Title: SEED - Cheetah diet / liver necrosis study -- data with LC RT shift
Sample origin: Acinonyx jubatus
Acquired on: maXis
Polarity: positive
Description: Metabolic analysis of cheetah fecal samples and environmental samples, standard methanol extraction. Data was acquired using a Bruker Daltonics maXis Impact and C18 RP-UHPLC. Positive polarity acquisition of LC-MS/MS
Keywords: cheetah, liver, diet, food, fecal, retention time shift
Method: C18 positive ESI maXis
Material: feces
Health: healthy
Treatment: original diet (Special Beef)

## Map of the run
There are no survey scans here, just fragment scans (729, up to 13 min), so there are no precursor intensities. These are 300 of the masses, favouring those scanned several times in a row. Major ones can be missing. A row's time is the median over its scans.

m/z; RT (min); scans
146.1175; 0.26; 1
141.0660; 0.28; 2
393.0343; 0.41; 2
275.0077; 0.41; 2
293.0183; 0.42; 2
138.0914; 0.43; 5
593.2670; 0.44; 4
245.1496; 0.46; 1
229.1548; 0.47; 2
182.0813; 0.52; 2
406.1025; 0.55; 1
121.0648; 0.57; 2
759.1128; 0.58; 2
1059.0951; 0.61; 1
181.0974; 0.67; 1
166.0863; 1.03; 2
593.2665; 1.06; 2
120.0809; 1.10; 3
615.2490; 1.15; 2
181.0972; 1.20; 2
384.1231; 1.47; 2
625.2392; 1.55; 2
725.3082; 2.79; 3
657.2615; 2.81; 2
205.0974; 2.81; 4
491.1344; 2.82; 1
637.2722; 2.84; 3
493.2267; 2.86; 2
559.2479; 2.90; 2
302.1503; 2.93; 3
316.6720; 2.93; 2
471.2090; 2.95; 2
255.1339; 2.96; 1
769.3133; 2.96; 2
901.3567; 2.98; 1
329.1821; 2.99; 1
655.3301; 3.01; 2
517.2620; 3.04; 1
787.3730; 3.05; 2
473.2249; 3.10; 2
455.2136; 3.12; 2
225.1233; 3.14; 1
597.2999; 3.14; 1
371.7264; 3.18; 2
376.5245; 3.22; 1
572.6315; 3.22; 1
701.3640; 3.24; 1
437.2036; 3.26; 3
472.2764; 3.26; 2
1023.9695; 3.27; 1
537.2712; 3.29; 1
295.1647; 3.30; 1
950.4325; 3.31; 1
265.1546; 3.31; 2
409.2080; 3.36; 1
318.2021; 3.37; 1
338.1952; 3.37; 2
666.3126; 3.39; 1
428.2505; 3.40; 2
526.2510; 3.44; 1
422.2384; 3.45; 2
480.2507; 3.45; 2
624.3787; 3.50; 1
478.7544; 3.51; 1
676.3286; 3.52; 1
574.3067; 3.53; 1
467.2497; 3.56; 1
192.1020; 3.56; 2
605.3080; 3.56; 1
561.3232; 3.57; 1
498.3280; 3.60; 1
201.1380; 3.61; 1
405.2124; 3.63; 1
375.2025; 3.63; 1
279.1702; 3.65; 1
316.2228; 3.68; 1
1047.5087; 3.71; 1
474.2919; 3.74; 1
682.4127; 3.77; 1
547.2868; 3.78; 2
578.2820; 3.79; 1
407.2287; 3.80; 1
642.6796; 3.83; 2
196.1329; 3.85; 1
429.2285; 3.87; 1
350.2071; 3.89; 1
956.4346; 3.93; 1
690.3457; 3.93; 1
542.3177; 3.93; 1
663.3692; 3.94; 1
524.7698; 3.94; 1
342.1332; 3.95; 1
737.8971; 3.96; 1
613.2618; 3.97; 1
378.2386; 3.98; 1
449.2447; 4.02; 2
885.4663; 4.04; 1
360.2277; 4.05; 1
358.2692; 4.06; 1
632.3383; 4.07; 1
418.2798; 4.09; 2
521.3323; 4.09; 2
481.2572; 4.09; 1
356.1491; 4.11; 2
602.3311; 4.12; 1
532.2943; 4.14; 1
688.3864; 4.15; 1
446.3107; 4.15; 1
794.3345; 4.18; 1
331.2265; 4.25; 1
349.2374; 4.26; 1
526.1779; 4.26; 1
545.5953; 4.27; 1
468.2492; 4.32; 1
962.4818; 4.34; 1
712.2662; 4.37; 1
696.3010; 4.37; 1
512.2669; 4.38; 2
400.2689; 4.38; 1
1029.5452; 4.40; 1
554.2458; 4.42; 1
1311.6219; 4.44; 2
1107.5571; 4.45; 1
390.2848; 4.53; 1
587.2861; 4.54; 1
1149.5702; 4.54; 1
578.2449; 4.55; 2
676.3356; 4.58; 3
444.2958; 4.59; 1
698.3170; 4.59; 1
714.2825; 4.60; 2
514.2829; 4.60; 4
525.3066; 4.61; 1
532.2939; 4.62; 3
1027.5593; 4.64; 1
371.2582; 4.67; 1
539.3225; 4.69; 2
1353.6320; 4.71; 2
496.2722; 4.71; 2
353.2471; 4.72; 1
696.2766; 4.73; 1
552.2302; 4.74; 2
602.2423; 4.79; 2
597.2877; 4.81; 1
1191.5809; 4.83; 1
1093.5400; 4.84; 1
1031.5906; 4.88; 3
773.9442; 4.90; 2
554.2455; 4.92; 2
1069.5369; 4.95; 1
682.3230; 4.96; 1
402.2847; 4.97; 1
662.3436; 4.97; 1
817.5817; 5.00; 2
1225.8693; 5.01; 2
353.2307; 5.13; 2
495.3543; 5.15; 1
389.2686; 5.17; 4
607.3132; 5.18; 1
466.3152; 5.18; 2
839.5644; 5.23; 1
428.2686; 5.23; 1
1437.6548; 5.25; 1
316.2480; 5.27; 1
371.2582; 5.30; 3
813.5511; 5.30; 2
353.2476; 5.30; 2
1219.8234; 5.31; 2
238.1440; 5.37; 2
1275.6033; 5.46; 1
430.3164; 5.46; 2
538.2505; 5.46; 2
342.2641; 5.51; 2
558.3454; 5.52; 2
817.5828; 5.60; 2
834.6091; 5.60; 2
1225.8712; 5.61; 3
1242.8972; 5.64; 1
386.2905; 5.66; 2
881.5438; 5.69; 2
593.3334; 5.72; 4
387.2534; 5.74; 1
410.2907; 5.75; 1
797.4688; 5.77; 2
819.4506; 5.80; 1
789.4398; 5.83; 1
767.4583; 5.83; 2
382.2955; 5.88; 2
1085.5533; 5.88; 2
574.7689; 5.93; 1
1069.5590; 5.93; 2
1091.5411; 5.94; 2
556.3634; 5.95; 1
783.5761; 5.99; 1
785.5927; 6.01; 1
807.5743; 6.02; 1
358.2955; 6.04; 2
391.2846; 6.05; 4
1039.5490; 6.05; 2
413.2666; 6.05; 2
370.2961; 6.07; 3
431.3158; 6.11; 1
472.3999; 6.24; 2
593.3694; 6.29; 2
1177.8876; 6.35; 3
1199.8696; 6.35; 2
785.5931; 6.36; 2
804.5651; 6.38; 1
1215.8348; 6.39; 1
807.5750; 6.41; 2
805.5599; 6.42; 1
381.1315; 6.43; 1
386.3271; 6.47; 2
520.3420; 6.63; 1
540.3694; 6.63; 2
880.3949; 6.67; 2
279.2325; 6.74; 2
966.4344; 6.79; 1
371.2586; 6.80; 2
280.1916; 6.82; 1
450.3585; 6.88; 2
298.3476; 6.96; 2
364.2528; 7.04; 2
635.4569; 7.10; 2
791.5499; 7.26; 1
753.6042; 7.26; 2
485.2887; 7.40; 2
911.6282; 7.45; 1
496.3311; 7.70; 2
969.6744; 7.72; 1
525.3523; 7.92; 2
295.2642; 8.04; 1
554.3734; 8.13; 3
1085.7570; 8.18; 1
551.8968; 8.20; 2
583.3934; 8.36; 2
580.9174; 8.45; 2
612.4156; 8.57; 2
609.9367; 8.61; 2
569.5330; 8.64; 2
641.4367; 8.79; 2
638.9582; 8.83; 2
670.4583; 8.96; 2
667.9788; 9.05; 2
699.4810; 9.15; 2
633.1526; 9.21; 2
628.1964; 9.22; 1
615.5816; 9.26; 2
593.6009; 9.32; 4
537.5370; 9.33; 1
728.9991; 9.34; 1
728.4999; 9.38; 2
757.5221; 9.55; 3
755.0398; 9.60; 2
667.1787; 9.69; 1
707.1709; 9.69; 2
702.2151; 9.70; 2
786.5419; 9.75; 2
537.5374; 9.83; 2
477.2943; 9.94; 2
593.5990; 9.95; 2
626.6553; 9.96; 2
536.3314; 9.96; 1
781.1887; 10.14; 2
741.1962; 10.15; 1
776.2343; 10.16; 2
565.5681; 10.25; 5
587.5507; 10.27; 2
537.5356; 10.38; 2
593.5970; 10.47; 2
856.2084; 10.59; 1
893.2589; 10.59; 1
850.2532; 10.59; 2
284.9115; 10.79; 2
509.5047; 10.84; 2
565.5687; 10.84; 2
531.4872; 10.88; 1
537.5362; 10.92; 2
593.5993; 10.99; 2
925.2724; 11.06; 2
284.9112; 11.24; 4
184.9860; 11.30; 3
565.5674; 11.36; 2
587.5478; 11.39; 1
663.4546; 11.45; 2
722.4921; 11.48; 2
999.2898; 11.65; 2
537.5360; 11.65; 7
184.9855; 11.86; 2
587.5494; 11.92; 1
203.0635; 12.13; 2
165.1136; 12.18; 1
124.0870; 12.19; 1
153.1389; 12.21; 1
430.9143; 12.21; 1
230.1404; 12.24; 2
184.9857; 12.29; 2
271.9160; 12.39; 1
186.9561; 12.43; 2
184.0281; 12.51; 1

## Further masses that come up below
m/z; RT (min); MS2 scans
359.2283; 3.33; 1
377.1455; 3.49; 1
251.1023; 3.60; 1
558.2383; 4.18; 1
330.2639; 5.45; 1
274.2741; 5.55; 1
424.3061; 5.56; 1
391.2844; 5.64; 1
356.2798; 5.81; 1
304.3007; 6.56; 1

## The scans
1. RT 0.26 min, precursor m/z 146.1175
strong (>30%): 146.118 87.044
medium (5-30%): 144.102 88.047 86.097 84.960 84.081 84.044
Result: Tentatively Acetylcholine, CC(=O)OCC[N+](C)(C)C (C7H16NO2, [M]+). (p = 0.56).
Assigned peaks: 146.118 C7H16NO2+ (precursor); 87.044 C4H7O2+ loss of C3H9N; 86.097 C5H12N+ loss of C2H4O2; 84.081 C5H10N+ loss of C2H6O2; 84.044 C4H6NO+
Candidates for C7H16NO2 [M]+, with the chance of each: 0.56 Acetylcholine, CC(=O)OCC[N+](C)(C)C; 0.09 Deoxycarnitine, C[N+](C)(C)CCCC(=O)O; 0.35 not listed

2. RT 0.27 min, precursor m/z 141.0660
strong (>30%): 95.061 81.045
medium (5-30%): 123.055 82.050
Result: Likely imidazole propionate, O=C(O)CCc1c[nH]cn1 (C6H8N2O2, [M+H]+). (p = 0.71). Likely class: Azoles.
Assigned peaks: 123.055 C6H7N2O+ loss of H2O; 95.061 C5H7N2+ loss of CH2O2; 81.045 C4H5N2+ (*Cc1c[nH]cn1)
Candidates for C6H8N2O2 [M+H]+, with the chance of each: 0.71 imidazole propionate, O=C(O)CCc1c[nH]cn1; 0.29 not listed

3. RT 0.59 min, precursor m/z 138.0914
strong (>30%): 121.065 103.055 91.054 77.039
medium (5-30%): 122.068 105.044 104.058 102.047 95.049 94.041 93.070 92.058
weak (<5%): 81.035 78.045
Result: Neutral formula C8H11NO ([M+H]+); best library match Tyramine, SMILES NCCc1ccc(O)cc1.
Assigned peaks: 121.065 C8H9O+ loss of NH3; 103.055 C8H7+ loss of H2O + NH3; 95.049 C6H7O+ loss of C2H5N; 93.070 C7H9+ loss of CH3NO; 91.054 C7H7+ benzyl/tropylium; 77.039 C6H5+ phenyl

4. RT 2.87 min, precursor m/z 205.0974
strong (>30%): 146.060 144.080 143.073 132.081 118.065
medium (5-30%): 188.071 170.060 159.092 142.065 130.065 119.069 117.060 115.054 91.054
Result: Tryptophan, C11H12N2O2, [M+H]+, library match (level 2). SMILES NC(Cc1c[nH]c2ccccc12)C(=O)O.
Assigned peaks: 188.071 C11H10NO2+ loss of NH3; 170.060 C11H8NO+ loss of H2O + NH3; 159.092 C10H11N2+ tryptophan immonium; 146.060 C9H8NO+ loss of C2H5NO; 144.080 C10H10N+ loss of CH3NO2; 143.073 C10H9N+•; 142.065 C10H8N+ loss of CH5NO2; 132.081 C9H10N+ (*Cc1c[nH]c2ccccc12); 130.065 C9H8N+ indolylmethyl (quinolinium); 118.065 C8H8N+ (*c1c[nH]c2ccccc12); 115.054 C9H7+ loss of C2H6N2O2; 91.054 C7H7+

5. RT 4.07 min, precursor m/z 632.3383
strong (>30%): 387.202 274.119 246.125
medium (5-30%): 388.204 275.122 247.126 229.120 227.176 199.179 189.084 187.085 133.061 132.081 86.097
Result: [M+H]+ of C30H45N7O8; a weak lead is CCC(C)C(NC(=O)C(CC(C)C)NC(=O)C(Cc1c[nH]c2ccccc12)NC(=O)C(N)CO)C(=O)NC(CC(N)=O)C(=O)O or something close to it. (p = 0.52).
Assigned peaks: 274.119 C14H16N3O3+; 227.176 C12H23N2O2+; 187.085 C9H9N5+•; 133.061 C4H9N2O3+; 132.081 C9H10N+; 86.097 C5H12N+
Candidates for C30H45N7O8 [M+H]+, with the chance of each: 0.13 CCC(C)C(NC(=O)C(CC(C)C)NC(=O)C(Cc1c[nH]c2ccccc12)NC(=O)C(N)CO)C(=O)NC(CC(N)=O)C(=O)O; 0.04 CC(C)CC(NC(=O)C(CC(C)C)NC(=O)C(Cc1c[nH]c2ccccc12)NC(=O)C(N)CO)C(=O)NC(CC(N)=O)C(=O)O (in silico); 0.83 not listed

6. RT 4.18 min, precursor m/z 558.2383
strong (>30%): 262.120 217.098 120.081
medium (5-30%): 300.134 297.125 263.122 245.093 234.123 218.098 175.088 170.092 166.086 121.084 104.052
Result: [M+H]+ of C27H35N5O6S; probably CSCCC(NC(=O)C(CC(N)=O)NC(=O)C(N)Cc1ccccc1)C(=O)NC(Cc1ccccc1)C(=O)O or a near isomer. (p = 0.73). Likely class: Polypeptides.
Assigned peaks: 297.125 C17H17N2O3+; 262.120 C13H16N3O3+; 245.093 C13H13N2O3+; 234.123 C12H16N3O2+; 217.098 C12H13N2O2+; 170.092 C7H12N3O2+; 166.086 C9H12NO2+; 120.081 C8H10N+; 104.052 C4H10NS+

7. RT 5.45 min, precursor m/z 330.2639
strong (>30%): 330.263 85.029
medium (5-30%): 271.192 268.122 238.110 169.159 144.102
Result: Fragments are those of a acylcarnitine. Mass fits CAR 11:0, C18H35NO4, as [M+H]+.
Assigned peaks: 330.263 C18H36NO4+ (precursor); 271.192 C15H27O4+ loss of C3H9N; 169.159 C11H21O+; 144.102 C7H14NO2+; 85.029 C4H5O2+

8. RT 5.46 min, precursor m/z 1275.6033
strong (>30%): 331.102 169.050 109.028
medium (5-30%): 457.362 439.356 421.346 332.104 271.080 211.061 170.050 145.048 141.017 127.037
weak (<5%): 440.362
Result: [M+H]+ of C61H94O28; probably Soyasaponin Af, CC(=O)OCC1OC(OC2C(O)COC(OC3C(O)C(C)(C)CC4C5=CCC6C7(C)CCC(OC8OC(C(=O)O)C(O)C(O)C8OC8OC(CO)C(O)C(O)C8O)C(C)(CO)C7CCC6(C)C5(C)CCC43C)C2O)C(OC(C)=O)C(OC(C)=O)C1OC(C)=O or a near isomer. (p = 0.78).
Assigned peaks: 439.356 C30H47O2+; 421.346 C30H45O+; 331.102 C14H19O9+; 271.080 C12H15O7+; 211.061 C10H11O5+; 169.050 C8H9O4+; 141.017 C6H5O4+; 109.028 C6H5O2+

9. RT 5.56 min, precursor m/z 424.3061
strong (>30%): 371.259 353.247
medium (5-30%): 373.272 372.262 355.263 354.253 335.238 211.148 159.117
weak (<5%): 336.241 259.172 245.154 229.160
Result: [M+NH4]+ of C24H38O5; probably 3-Dehydrocholic acid, CC(CCC(=O)O)C1CCC2C3C(O)CC4CC(=O)CCC4(C)C3CC(O)C12C or a near isomer. (p = 0.86). Likely class: Steroids and steroid derivatives.
Assigned peaks: 371.259 C24H35O3+ loss of 2 H2O + NH3; 353.247 C24H33O2+; 335.238 C24H31O+; 229.160 C16H21O+; 211.148 C16H19+; 159.117 C12H15+
Candidates for C24H38O5 [M+NH4]+, with the chance of each: 0.38 3-Dehydrocholic acid, CC(CCC(=O)O)C1CCC2C3C(O)CC4CC(=O)CCC4(C)C3CC(O)C12C; 0.62 not listed

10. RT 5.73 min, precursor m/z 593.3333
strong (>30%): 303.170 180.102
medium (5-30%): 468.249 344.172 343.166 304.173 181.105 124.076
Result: Tentatively Urobilinogen, CCC1=C(C)C(Cc2[nH]c(Cc3[nH]c(CC4NC(=O)C(C)=C4CC)c(C)c3CCC(=O)O)c(CCC(=O)O)c2C)NC1=O (C33H44N4O6, [M+H]+). (p = 0.65).
Assigned peaks: 468.249 C26H34N3O5+; 343.166 C19H23N2O4+; 303.170 C17H23N2O3+; 180.102 C10H14NO2+; 124.076 C7H10NO+
Candidates for C33H44N4O6 [M+H]+, with the chance of each: 0.65 Urobilinogen, CCC1=C(C)C(Cc2[nH]c(Cc3[nH]c(CC4NC(=O)C(C)=C4CC)c(C)c3CCC(=O)O)c(CCC(=O)O)c2C)NC1=O; 0.06 CCC1=C(C)C(Cc2[nH]c(Cc3[nH]c(CC4NC(=O)C(CC)=C4C)c(C)c3CCC(=O)O)c(CCC(=O)O)c2C)NC1=O; 0.29 not listed

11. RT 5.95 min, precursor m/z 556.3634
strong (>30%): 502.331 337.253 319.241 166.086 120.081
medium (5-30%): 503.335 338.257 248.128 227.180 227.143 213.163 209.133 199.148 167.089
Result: Phe-CA, C33H49NO6, [M+H]+, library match (level 2). SMILES C1CC2(C)C(CC1O)CC(O)C1C2CC(O)C2(C)C(C(C)CCC(=O)NC(Cc3ccccc3)C(=O)O)CCC12.
Assigned peaks: 502.331 C33H44NO3+ loss of 3 H2O; 337.253 C24H33O+; 319.241 C24H31+; 248.128 C14H18NO3+ (*C(C)CCC(=O)NC(Cc1ccccc1)C(=O)O); 227.180 C17H23+; 227.143 C16H19O+; 213.163 C16H21+; 209.133 C16H17+; 199.148 C15H19+; 166.086 C9H12NO2+ (*NC(Cc1ccccc1)C(=O)O); 120.081 C8H10N+ phenylalanine immonium

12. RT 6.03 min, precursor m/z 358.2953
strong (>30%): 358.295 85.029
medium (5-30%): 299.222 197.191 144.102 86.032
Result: CAR 13:0, C20H39NO4, [M+H]+; acylcarnitine by its class-specific fragments.
Assigned peaks: 358.295 C20H40NO4+ (precursor); 299.222 C17H31O4+ loss of C3H9N; 197.191 C13H25O+; 144.102 C7H14NO2+; 85.029 C4H5O2+

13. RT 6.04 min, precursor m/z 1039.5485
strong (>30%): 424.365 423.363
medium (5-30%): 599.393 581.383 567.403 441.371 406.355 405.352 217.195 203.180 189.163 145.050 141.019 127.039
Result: [M+H]+ of C53H82O20; probably 3-Rha(1-2)Ara(1-2)GluA-22-DDMP Soyasaponenol B (NMR), CC1=C(O)C(=O)CC(OC2CC(C)(C)CC3C4=CCC5C6(C)CCC(OC7OC(C(=O)O)C(O)C(O)C7OC7OCC(O)C(O)C7OC7OC(C)C(O)C(O)C7O)C(C)(CO)C6CCC5(C)C4(C)CCC23C)O1 or a near isomer. (p = 0.80).
Assigned peaks: 599.393 C36H55O7+; 581.383 C36H53O6+; 441.371 C30H49O2+; 423.363 C30H47O+; 405.352 C30H45+; 217.195 C16H25+; 203.180 C15H23+; 189.163 C14H21+; 145.050 C6H9O4+; 141.019 C6H5O4+; 127.039 C6H7O3+

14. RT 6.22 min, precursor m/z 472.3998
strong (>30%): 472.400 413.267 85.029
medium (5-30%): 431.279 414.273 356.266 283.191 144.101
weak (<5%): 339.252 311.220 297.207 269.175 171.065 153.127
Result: [M+H]+ of CAR 20:0;O, C27H53NO5 (rule-based lipid annotation). Only the carbons, unsaturation and extra oxygens of the chain are known.
Assigned peaks: 472.400 C27H54NO5+ (precursor); 171.065 C8H11O4+; 153.127 C10H17O+; 85.029 C4H5O2+

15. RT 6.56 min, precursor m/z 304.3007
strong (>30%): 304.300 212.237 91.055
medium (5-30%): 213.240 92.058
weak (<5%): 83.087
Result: [M]+ of C21H38N: Benzododecinium, CCCCCCCCCCCC[N+](C)(C)Cc1ccccc1, or an isomer much like it. (p = 0.96). Likely class: Benzene and substituted derivatives.
Assigned peaks: 304.300 C21H38N+ (precursor); 212.237 C14H30N+ loss of C7H8; 91.055 C7H7+

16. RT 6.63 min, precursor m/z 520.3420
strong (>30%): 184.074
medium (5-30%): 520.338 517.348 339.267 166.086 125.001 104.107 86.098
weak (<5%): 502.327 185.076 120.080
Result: Level 3: LPC 18:2 | C26H50NO7P | [M+H]+.
Assigned peaks: 520.338 C26H51NO7P+ (precursor); 184.074 C5H15NO4P+; 166.086 C9H12NO2+; 120.080 C8H10N+; 104.107 C5H14NO+

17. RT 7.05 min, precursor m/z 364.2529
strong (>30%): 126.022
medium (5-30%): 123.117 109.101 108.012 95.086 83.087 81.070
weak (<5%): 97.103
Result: Level 2: Tau-C16:0 | C18H37NO4S | [M+H]+ | CCCCCCCCCCCCCCCC(=O)NCCS(=O)(=O)O Chain, branch and double-bond positions are not determined. Belongs to Fatty Acyls.
Assigned peaks: 126.022 C2H8NO3S+; 123.117 C9H15+; 109.101 C8H13+; 108.012 C2H6NO2S+; 95.086 C7H11+; 81.070 C6H9+

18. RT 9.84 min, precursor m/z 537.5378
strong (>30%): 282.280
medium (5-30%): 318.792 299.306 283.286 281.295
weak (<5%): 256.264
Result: [M+H]+ of C34H68N2O2; a weak lead is N-[2-(hexadecanoylamino)ethyl]hexadecanamide, CCCCCCCCCCCCCCCC(=O)NCCNC(=O)CCCCCCCCCCCCCCC or something close to it. (p = 0.67). Likely class: Fatty Acyls.
Assigned peaks: 299.306 C18H39N2O+; 282.280 C18H36NO+; 281.295 C18H37N2+; 256.264 C16H34NO+

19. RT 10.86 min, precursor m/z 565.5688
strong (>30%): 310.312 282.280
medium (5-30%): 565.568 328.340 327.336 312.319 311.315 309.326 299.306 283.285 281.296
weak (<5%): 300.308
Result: [M+H]+ of C36H72N2O2; probably N-[2-(hexadecanoylamino)ethyl]octadecanamide, CCCCCCCCCCCCCCCCCC(=O)NCCNC(=O)CCCCCCCCCCCCCCC or a near isomer. (p = 0.73).
Assigned peaks: 565.568 C36H73N2O2+ (precursor); 327.336 C20H43N2O+; 310.312 C20H40NO+; 309.326 C20H41N2+; 299.306 C18H39N2O+; 282.280 C18H36NO+; 281.296 C18H37N2+

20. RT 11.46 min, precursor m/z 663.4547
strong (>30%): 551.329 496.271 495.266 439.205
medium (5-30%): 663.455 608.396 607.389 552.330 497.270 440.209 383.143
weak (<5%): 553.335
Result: Level 2: Tris(2,4-di-tert-butylphenyl)phosphate | C42H63O4P | [M+H]+ | CC(C)(C)c1ccc(OP(=O)(Oc2ccc(C(C)(C)C)cc2C(C)(C)C)Oc2ccc(C(C)(C)C)cc2C(C)(C)C)c(C(C)(C)C)c1.
Assigned peaks: 663.455 C42H64O4P+ (precursor); 608.396 C38H57O4P+•; 607.389 C38H56O4P+ loss of C4H8; 551.329 C34H48O4P+; 495.266 C30H40O4P+; 439.205 C26H32O4P+

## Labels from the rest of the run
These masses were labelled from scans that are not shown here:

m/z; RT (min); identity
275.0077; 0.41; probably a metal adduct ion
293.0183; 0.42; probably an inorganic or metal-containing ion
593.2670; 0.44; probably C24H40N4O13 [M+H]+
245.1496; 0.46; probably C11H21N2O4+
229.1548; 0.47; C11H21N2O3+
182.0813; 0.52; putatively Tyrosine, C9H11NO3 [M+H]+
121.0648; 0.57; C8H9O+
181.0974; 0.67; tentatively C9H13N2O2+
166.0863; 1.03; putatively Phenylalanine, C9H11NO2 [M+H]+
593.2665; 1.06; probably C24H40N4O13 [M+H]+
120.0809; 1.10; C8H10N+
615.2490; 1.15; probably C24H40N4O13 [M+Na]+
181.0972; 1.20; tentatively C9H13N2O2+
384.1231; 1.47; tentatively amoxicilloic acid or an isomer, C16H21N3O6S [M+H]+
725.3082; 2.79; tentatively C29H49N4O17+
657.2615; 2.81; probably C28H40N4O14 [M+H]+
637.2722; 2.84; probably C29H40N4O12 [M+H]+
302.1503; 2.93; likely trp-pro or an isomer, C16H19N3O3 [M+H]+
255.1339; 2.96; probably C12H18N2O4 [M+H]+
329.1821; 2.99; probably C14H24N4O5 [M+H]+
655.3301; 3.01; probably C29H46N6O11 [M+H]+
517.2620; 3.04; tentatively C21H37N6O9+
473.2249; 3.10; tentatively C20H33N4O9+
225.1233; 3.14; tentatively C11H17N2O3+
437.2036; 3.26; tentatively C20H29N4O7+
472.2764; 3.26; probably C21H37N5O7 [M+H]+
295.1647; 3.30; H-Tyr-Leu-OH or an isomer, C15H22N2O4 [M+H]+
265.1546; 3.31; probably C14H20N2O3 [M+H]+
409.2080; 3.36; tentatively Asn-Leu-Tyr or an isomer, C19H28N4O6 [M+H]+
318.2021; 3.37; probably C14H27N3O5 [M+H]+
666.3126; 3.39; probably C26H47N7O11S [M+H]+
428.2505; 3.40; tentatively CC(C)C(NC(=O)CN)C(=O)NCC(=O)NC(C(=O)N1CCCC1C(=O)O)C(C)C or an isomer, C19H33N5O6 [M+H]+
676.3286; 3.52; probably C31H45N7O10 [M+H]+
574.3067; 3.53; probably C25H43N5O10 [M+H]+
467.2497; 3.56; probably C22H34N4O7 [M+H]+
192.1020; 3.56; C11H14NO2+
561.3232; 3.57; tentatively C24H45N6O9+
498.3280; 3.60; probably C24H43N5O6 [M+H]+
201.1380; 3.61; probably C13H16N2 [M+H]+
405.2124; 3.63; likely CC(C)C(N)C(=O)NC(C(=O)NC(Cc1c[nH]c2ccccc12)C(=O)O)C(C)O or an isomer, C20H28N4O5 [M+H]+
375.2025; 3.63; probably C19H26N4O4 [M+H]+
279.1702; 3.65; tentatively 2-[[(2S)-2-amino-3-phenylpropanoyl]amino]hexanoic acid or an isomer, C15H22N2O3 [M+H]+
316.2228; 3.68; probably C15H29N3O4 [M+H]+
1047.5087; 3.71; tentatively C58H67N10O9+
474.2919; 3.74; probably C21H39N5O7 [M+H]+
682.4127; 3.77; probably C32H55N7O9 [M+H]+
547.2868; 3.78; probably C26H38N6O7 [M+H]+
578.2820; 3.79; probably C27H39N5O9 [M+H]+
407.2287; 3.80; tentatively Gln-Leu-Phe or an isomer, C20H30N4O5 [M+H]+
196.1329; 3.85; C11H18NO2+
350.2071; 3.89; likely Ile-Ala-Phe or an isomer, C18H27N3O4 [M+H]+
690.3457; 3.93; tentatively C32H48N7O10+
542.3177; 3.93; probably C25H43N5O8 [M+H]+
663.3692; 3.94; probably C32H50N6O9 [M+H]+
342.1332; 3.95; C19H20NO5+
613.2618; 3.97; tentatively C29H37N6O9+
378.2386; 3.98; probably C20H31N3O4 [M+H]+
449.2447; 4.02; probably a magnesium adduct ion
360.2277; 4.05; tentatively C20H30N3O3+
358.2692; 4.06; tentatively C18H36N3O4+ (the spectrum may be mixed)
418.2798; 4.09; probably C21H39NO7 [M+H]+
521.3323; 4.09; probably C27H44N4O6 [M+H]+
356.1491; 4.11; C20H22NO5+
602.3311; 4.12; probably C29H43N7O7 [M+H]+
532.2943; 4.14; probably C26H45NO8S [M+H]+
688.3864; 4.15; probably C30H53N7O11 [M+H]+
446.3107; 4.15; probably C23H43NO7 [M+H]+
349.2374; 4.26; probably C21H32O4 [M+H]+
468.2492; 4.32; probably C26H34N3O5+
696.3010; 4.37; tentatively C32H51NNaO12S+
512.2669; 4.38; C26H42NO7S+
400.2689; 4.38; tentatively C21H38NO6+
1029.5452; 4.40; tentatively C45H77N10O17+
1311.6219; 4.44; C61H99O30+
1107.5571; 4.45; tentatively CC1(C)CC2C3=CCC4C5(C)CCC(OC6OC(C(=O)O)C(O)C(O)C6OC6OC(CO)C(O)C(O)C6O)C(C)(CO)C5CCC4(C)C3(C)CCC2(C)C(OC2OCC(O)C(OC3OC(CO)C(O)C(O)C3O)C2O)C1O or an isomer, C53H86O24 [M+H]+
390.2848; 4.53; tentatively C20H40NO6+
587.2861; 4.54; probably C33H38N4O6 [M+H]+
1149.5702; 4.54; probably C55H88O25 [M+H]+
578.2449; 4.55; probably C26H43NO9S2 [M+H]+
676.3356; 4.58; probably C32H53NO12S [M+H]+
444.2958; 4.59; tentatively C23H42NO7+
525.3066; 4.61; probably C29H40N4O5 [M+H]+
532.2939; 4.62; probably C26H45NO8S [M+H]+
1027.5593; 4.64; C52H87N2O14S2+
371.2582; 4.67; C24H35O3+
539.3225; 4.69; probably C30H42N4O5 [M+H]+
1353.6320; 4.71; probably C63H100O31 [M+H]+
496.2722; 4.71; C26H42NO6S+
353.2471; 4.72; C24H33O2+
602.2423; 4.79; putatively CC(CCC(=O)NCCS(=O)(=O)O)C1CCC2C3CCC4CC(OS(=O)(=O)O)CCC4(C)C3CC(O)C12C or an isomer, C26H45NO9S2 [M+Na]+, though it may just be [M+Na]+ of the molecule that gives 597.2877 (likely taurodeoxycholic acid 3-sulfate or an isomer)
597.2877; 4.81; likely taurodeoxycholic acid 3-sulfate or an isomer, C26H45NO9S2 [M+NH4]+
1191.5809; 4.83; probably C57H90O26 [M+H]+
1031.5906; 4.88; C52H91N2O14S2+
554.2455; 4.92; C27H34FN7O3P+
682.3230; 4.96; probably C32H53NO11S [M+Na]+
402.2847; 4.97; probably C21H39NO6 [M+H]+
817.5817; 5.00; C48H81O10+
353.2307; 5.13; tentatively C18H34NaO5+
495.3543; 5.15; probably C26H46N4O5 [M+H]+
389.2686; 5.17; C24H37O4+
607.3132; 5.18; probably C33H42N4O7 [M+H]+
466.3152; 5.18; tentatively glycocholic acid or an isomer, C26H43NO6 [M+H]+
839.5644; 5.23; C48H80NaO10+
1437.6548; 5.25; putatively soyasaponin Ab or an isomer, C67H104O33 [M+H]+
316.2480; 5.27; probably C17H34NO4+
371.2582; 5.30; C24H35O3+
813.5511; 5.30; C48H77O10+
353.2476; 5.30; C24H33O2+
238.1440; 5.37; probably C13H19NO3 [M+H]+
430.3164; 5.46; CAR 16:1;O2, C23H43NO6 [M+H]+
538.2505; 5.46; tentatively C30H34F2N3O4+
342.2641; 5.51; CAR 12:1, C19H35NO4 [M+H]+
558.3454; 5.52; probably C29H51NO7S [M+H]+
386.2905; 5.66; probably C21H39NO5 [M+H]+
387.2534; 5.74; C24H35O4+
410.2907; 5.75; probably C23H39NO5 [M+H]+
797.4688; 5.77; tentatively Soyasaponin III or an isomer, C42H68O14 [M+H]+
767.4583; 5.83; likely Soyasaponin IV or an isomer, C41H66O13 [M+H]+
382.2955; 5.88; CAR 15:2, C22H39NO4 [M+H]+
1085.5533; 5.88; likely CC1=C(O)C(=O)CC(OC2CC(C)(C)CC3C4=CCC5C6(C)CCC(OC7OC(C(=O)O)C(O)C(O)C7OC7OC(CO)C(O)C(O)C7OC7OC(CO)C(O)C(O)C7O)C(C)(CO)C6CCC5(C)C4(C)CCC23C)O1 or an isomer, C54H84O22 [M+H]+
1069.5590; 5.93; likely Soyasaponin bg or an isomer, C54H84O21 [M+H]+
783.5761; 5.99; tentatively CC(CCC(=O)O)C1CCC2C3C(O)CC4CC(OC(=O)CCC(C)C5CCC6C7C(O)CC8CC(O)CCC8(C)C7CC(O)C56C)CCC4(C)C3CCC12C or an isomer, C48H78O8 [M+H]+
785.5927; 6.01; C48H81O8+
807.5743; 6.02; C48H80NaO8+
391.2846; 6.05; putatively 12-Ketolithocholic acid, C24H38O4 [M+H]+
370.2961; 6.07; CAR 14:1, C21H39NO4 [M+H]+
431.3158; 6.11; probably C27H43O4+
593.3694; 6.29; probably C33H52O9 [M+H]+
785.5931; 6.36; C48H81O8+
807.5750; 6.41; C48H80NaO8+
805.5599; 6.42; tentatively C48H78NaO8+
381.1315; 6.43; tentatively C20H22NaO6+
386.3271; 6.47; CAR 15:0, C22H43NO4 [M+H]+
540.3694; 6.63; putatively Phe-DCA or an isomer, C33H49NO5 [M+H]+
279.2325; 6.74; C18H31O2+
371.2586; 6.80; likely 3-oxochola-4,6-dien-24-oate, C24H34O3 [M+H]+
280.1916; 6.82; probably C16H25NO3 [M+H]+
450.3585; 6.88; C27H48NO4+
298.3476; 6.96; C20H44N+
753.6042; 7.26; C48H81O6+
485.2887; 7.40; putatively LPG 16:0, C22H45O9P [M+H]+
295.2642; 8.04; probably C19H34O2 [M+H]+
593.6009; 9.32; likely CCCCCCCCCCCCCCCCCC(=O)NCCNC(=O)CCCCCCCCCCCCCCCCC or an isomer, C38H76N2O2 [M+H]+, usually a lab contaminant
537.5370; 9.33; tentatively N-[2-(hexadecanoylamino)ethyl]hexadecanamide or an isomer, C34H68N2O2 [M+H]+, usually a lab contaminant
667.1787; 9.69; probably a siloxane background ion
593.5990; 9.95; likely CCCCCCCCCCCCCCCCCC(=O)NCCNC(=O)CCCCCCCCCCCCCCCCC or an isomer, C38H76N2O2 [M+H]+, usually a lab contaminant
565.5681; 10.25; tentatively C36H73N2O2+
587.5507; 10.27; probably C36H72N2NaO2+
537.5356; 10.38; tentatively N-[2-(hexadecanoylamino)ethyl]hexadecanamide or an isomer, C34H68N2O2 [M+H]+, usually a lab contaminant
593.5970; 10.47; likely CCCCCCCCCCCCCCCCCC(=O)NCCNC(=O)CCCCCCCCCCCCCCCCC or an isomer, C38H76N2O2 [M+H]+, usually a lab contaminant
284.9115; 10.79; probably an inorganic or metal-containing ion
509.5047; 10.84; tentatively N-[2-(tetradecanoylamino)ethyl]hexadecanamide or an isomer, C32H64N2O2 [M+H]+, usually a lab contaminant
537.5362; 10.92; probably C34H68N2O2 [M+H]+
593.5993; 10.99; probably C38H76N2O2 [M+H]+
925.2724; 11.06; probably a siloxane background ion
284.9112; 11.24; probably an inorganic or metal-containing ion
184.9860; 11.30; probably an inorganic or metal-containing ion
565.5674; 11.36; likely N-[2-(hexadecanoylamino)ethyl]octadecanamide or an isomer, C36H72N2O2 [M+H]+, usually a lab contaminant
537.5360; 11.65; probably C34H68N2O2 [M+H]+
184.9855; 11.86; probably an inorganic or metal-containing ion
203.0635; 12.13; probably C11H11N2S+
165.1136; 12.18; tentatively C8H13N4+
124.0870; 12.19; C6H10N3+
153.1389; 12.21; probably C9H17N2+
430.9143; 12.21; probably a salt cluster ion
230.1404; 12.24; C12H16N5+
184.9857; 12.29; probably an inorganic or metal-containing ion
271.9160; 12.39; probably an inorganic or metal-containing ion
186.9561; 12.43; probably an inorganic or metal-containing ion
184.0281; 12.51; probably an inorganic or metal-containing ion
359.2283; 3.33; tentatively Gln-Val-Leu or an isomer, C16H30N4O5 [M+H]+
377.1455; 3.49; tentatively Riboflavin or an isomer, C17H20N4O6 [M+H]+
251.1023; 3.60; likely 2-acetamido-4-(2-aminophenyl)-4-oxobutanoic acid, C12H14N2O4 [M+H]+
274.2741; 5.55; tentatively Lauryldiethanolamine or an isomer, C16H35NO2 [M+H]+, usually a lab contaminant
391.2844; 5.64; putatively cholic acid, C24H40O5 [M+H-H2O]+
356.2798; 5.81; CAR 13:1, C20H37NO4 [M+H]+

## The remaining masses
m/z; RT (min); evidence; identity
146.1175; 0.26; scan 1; tentatively Acetylcholine, C7H16NO2 [M]+
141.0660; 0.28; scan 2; likely imidazole propionate, C6H8N2O2 [M+H]+
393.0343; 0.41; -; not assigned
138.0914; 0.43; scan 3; putatively Tyramine, C8H11NO [M+H]+
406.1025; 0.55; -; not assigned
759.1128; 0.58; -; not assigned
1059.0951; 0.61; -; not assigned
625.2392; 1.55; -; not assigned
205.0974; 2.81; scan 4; putatively Tryptophan, C11H12N2O2 [M+H]+
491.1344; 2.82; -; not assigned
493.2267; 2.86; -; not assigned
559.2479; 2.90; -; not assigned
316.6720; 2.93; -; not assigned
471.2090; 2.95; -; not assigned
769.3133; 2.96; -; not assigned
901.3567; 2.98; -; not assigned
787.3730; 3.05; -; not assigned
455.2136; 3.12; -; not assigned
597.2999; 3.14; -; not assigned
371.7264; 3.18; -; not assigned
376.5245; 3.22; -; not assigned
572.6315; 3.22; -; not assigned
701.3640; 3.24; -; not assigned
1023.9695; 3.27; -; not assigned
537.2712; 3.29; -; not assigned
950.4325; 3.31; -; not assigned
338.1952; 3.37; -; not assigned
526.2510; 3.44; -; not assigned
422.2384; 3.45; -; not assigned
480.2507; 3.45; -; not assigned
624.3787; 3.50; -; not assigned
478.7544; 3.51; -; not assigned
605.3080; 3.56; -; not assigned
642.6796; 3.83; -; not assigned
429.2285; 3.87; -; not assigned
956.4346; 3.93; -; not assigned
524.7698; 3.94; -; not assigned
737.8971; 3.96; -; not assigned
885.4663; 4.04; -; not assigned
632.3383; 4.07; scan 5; tentatively CCC(C)C(NC(=O)C(CC(C)C)NC(=O)C(Cc1c[nH]c2ccccc12)NC(=O)C(N)CO)C(=O)NC(CC(N)=O)C(=O)O or an isomer, C30H45N7O8 [M+H]+
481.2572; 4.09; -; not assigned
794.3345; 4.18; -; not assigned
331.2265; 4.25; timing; probably [M+H-H2O]+ of the molecule that gives 349.2374 (C21H32O4)
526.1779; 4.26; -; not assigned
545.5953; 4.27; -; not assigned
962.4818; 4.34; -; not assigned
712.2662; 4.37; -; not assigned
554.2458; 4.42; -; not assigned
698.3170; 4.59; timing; probably [M+Na]+ of the molecule that gives 676.3356 (C32H53NO12S)
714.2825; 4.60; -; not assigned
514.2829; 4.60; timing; probably [M+H-H2O]+ of the molecule that gives 532.2939 (C26H45NO8S)
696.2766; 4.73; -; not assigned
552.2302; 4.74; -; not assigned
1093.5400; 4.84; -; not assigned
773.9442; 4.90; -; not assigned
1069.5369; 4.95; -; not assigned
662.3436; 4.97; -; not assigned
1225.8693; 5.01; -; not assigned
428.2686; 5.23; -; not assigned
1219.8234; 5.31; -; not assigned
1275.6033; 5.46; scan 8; likely Soyasaponin Af or an isomer, C61H94O28 [M+H]+
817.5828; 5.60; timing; probably [2M+H]+ of the molecule that gives 391.2844 (putatively cholic acid)
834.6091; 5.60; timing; probably [2M+NH4]+ of the molecule that gives 391.2844 (putatively cholic acid)
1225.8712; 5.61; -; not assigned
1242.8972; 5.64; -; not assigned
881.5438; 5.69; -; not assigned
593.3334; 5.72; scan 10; tentatively Urobilinogen, C33H44N4O6 [M+H]+
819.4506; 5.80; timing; probably [M+Na]+ of the molecule that gives 797.4688 (tentatively Soyasaponin III or an isomer)
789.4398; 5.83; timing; probably [M+Na]+ of the molecule that gives 767.4583 (likely Soyasaponin IV or an isomer)
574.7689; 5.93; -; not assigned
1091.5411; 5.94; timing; probably [M+Na]+ of the molecule that gives 1069.5590 (likely Soyasaponin bg or an isomer)
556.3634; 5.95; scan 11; putatively Phe-CA, C33H49NO6 [M+H]+
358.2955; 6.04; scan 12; CAR 13:0, C20H39NO4 [M+H]+
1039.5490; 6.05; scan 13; likely 3-Rha(1-2)Ara(1-2)GluA-22-DDMP Soyasaponenol B (NMR) or an isomer, C53H82O20 [M+H]+
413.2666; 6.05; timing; probably [M+Na]+ of the molecule that gives 391.2846 (putatively 12-Ketolithocholic acid)
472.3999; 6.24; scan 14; CAR 20:0;O, C27H53NO5 [M+H]+
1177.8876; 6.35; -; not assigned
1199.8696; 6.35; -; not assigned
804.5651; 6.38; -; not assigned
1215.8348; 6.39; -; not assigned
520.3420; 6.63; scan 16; LPC 18:2, C26H50NO7P [M+H]+
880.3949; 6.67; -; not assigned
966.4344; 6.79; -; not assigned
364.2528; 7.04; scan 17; putatively Tau-C16:0 or an isomer, C18H37NO4S [M+H]+
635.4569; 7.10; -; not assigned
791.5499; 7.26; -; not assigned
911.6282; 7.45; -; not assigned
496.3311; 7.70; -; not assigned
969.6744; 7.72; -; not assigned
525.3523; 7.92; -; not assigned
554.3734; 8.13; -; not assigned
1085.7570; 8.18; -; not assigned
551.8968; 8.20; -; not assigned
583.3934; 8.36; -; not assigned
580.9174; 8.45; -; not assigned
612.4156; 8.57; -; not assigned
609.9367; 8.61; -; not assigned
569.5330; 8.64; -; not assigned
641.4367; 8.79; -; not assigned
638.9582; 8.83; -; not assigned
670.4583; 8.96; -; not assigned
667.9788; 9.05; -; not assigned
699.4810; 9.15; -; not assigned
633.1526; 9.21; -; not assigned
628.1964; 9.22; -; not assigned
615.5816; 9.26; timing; probably [M+Na]+ of the molecule that gives 593.6009 (C38H76N2O2), usually a lab contaminant
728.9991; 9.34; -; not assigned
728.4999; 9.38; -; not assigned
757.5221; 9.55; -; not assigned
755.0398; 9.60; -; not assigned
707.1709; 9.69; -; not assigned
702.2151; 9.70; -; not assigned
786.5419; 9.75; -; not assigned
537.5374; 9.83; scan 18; tentatively N-[2-(hexadecanoylamino)ethyl]hexadecanamide or an isomer, C34H68N2O2 [M+H]+, usually a lab contaminant
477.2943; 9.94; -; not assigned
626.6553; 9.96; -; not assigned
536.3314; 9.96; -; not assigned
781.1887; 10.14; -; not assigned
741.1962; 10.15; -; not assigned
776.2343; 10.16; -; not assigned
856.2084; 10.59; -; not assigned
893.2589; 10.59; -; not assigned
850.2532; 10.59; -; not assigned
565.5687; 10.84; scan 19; likely N-[2-(hexadecanoylamino)ethyl]octadecanamide or an isomer, C36H72N2O2 [M+H]+, usually a lab contaminant
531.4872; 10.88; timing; probably [M+Na]+ of the molecule that gives 509.5047 (C32H64N2O2), usually a lab contaminant
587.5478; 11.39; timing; probably [M+Na]+ of the molecule that gives 565.5674 (likely N-[2-(hexadecanoylamino)ethyl]octadecanamide or an isomer), usually a lab contaminant
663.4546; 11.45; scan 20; putatively Tris(2,4-di-tert-butylphenyl)phosphate, C42H63O4P [M+H]+, usually a lab contaminant
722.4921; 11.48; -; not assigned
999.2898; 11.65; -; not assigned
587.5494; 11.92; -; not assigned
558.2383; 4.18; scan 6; likely CSCCC(NC(=O)C(CC(N)=O)NC(=O)C(N)Cc1ccccc1)C(=O)NC(Cc1ccccc1)C(=O)O or an isomer, C27H35N5O6S [M+H]+
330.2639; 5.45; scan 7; CAR 11:0, C18H35NO4 [M+H]+
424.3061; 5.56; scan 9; likely 3-Dehydrocholic acid or an isomer, C24H38O5 [M+NH4]+
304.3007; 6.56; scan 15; Benzododecinium or an isomer, C21H38N [M]+, usually a lab contaminant

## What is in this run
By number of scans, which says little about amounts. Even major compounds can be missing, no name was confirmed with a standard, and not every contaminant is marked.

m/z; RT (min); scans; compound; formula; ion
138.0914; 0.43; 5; putatively Tyramine; C8H11NO; [M+H]+
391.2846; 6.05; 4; putatively 12-Ketolithocholic acid; C24H38O4; [M+H]+
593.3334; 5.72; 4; tentatively Urobilinogen; C33H44N4O6; [M+H]+
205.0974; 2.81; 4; putatively Tryptophan; C11H12N2O2; [M+H]+
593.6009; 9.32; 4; likely CCCCCCCCCCCCCCCCCC(=O)NCCNC(=O)CCCCCCCCCCCCCCCCC or an isomer, usually a lab contaminant; C38H76N2O2; [M+H]+
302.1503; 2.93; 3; likely trp-pro or an isomer; C16H19N3O3; [M+H]+
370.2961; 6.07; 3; CAR 14:1; C21H39NO4; [M+H]+
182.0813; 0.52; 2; putatively Tyrosine; C9H11NO3; [M+H]+
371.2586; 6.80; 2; likely 3-oxochola-4,6-dien-24-oate; C24H34O3; [M+H]+
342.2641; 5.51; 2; CAR 12:1; C19H35NO4; [M+H]+
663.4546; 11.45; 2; putatively Tris(2,4-di-tert-butylphenyl)phosphate, usually a lab contaminant; C42H63O4P; [M+H]+
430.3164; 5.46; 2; CAR 16:1;O2; C23H43NO6; [M+H]+
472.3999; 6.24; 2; CAR 20:0;O; C27H53NO5; [M+H]+
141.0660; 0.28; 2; likely imidazole propionate; C6H8N2O2; [M+H]+
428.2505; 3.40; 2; tentatively CC(C)C(NC(=O)CN)C(=O)NCC(=O)NC(C(=O)N1CCCC1C(=O)O)C(C)C or an isomer; C19H33N5O6; [M+H]+
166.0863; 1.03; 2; putatively Phenylalanine; C9H11NO2; [M+H]+
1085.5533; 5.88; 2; likely CC1=C(O)C(=O)CC(OC2CC(C)(C)CC3C4=CCC5C6(C)CCC(OC7OC(C(=O)O)C(O)C(O)C7OC7OC(CO)C(O)C(O)C7OC7OC(CO)C(O)C(O)C7O)C(C)(CO)C6CCC5(C)C4(C)CCC23C)O1 or an isomer; C54H84O22; [M+H]+
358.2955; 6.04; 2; CAR 13:0; C20H39NO4; [M+H]+
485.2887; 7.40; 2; putatively LPG 16:0; C22H45O9P; [M+H]+
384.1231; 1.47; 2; tentatively amoxicilloic acid or an isomer; C16H21N3O6S; [M+H]+
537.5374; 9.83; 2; tentatively N-[2-(hexadecanoylamino)ethyl]hexadecanamide or an isomer, usually a lab contaminant; C34H68N2O2; [M+H]+
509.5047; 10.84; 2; tentatively N-[2-(tetradecanoylamino)ethyl]hexadecanamide or an isomer, usually a lab contaminant; C32H64N2O2; [M+H]+
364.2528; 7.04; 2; putatively Tau-C16:0 or an isomer; C18H37NO4S; [M+H]+
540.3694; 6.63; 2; putatively Phe-DCA or an isomer; C33H49NO5; [M+H]+
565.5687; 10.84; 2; likely N-[2-(hexadecanoylamino)ethyl]octadecanamide or an isomer, usually a lab contaminant; C36H72N2O2; [M+H]+
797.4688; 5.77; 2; tentatively Soyasaponin III or an isomer; C42H68O14; [M+H]+
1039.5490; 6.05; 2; likely 3-Rha(1-2)Ara(1-2)GluA-22-DDMP Soyasaponenol B (NMR) or an isomer; C53H82O20; [M+H]+
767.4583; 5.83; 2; likely Soyasaponin IV or an isomer; C41H66O13; [M+H]+
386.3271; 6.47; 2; CAR 15:0; C22H43NO4; [M+H]+
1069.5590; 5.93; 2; likely Soyasaponin bg or an isomer; C54H84O21; [M+H]+
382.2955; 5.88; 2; CAR 15:2; C22H39NO4; [M+H]+
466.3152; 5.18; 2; tentatively glycocholic acid or an isomer; C26H43NO6; [M+H]+
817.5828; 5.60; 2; putatively cholic acid; C24H40O5; probably [2M+H]+
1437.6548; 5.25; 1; putatively soyasaponin Ab or an isomer; C67H104O33; [M+H]+
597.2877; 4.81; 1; likely taurodeoxycholic acid 3-sulfate or an isomer; C26H45NO9S2; [M+NH4]+
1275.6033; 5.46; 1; likely Soyasaponin Af or an isomer; C61H94O28; [M+H]+
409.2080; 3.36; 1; tentatively Asn-Leu-Tyr or an isomer; C19H28N4O6; [M+H]+
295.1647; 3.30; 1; H-Tyr-Leu-OH or an isomer; C15H22N2O4; [M+H]+
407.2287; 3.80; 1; tentatively Gln-Leu-Phe or an isomer; C20H30N4O5; [M+H]+
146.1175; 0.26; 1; tentatively Acetylcholine; C7H16NO2; [M]+
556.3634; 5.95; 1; putatively Phe-CA; C33H49NO6; [M+H]+
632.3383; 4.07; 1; tentatively CCC(C)C(NC(=O)C(CC(C)C)NC(=O)C(Cc1c[nH]c2ccccc12)NC(=O)C(N)CO)C(=O)NC(CC(N)=O)C(=O)O or an isomer; C30H45N7O8; [M+H]+
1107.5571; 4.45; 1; tentatively CC1(C)CC2C3=CCC4C5(C)CCC(OC6OC(C(=O)O)C(O)C(O)C6OC6OC(CO)C(O)C(O)C6O)C(C)(CO)C5CCC4(C)C3(C)CCC2(C)C(OC2OCC(O)C(OC3OC(CO)C(O)C(O)C3O)C2O)C1O or an isomer; C53H86O24; [M+H]+
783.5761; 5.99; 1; tentatively CC(CCC(=O)O)C1CCC2C3C(O)CC4CC(OC(=O)CCC(C)C5CCC6C7C(O)CC8CC(O)CCC8(C)C7CC(O)C56C)CCC4(C)C3CCC12C or an isomer; C48H78O8; [M+H]+
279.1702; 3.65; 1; tentatively 2-[[(2S)-2-amino-3-phenylpropanoyl]amino]hexanoic acid or an isomer; C15H22N2O3; [M+H]+
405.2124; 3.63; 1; likely CC(C)C(N)C(=O)NC(C(=O)NC(Cc1c[nH]c2ccccc12)C(=O)O)C(C)O or an isomer; C20H28N4O5; [M+H]+
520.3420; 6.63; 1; LPC 18:2; C26H50NO7P; [M+H]+
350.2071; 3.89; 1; likely Ile-Ala-Phe or an isomer; C18H27N3O4; [M+H]+
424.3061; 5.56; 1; likely 3-Dehydrocholic acid or an isomer; C24H38O5; [M+NH4]+
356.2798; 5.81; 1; CAR 13:1; C20H37NO4; [M+H]+
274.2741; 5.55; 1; tentatively Lauryldiethanolamine or an isomer, usually a lab contaminant; C16H35NO2; [M+H]+
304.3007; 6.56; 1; Benzododecinium or an isomer, usually a lab contaminant; C21H38N; [M]+
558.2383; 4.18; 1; likely CSCCC(NC(=O)C(CC(N)=O)NC(=O)C(N)Cc1ccccc1)C(=O)NC(Cc1ccccc1)C(=O)O or an isomer; C27H35N5O6S; [M+H]+
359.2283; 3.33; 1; tentatively Gln-Val-Leu or an isomer; C16H30N4O5; [M+H]+
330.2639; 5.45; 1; CAR 11:0; C18H35NO4; [M+H]+
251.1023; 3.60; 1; likely 2-acetamido-4-(2-aminophenyl)-4-oxobutanoic acid; C12H14N2O4; [M+H]+
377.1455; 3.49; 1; tentatively Riboflavin or an isomer; C17H20N4O6; [M+H]+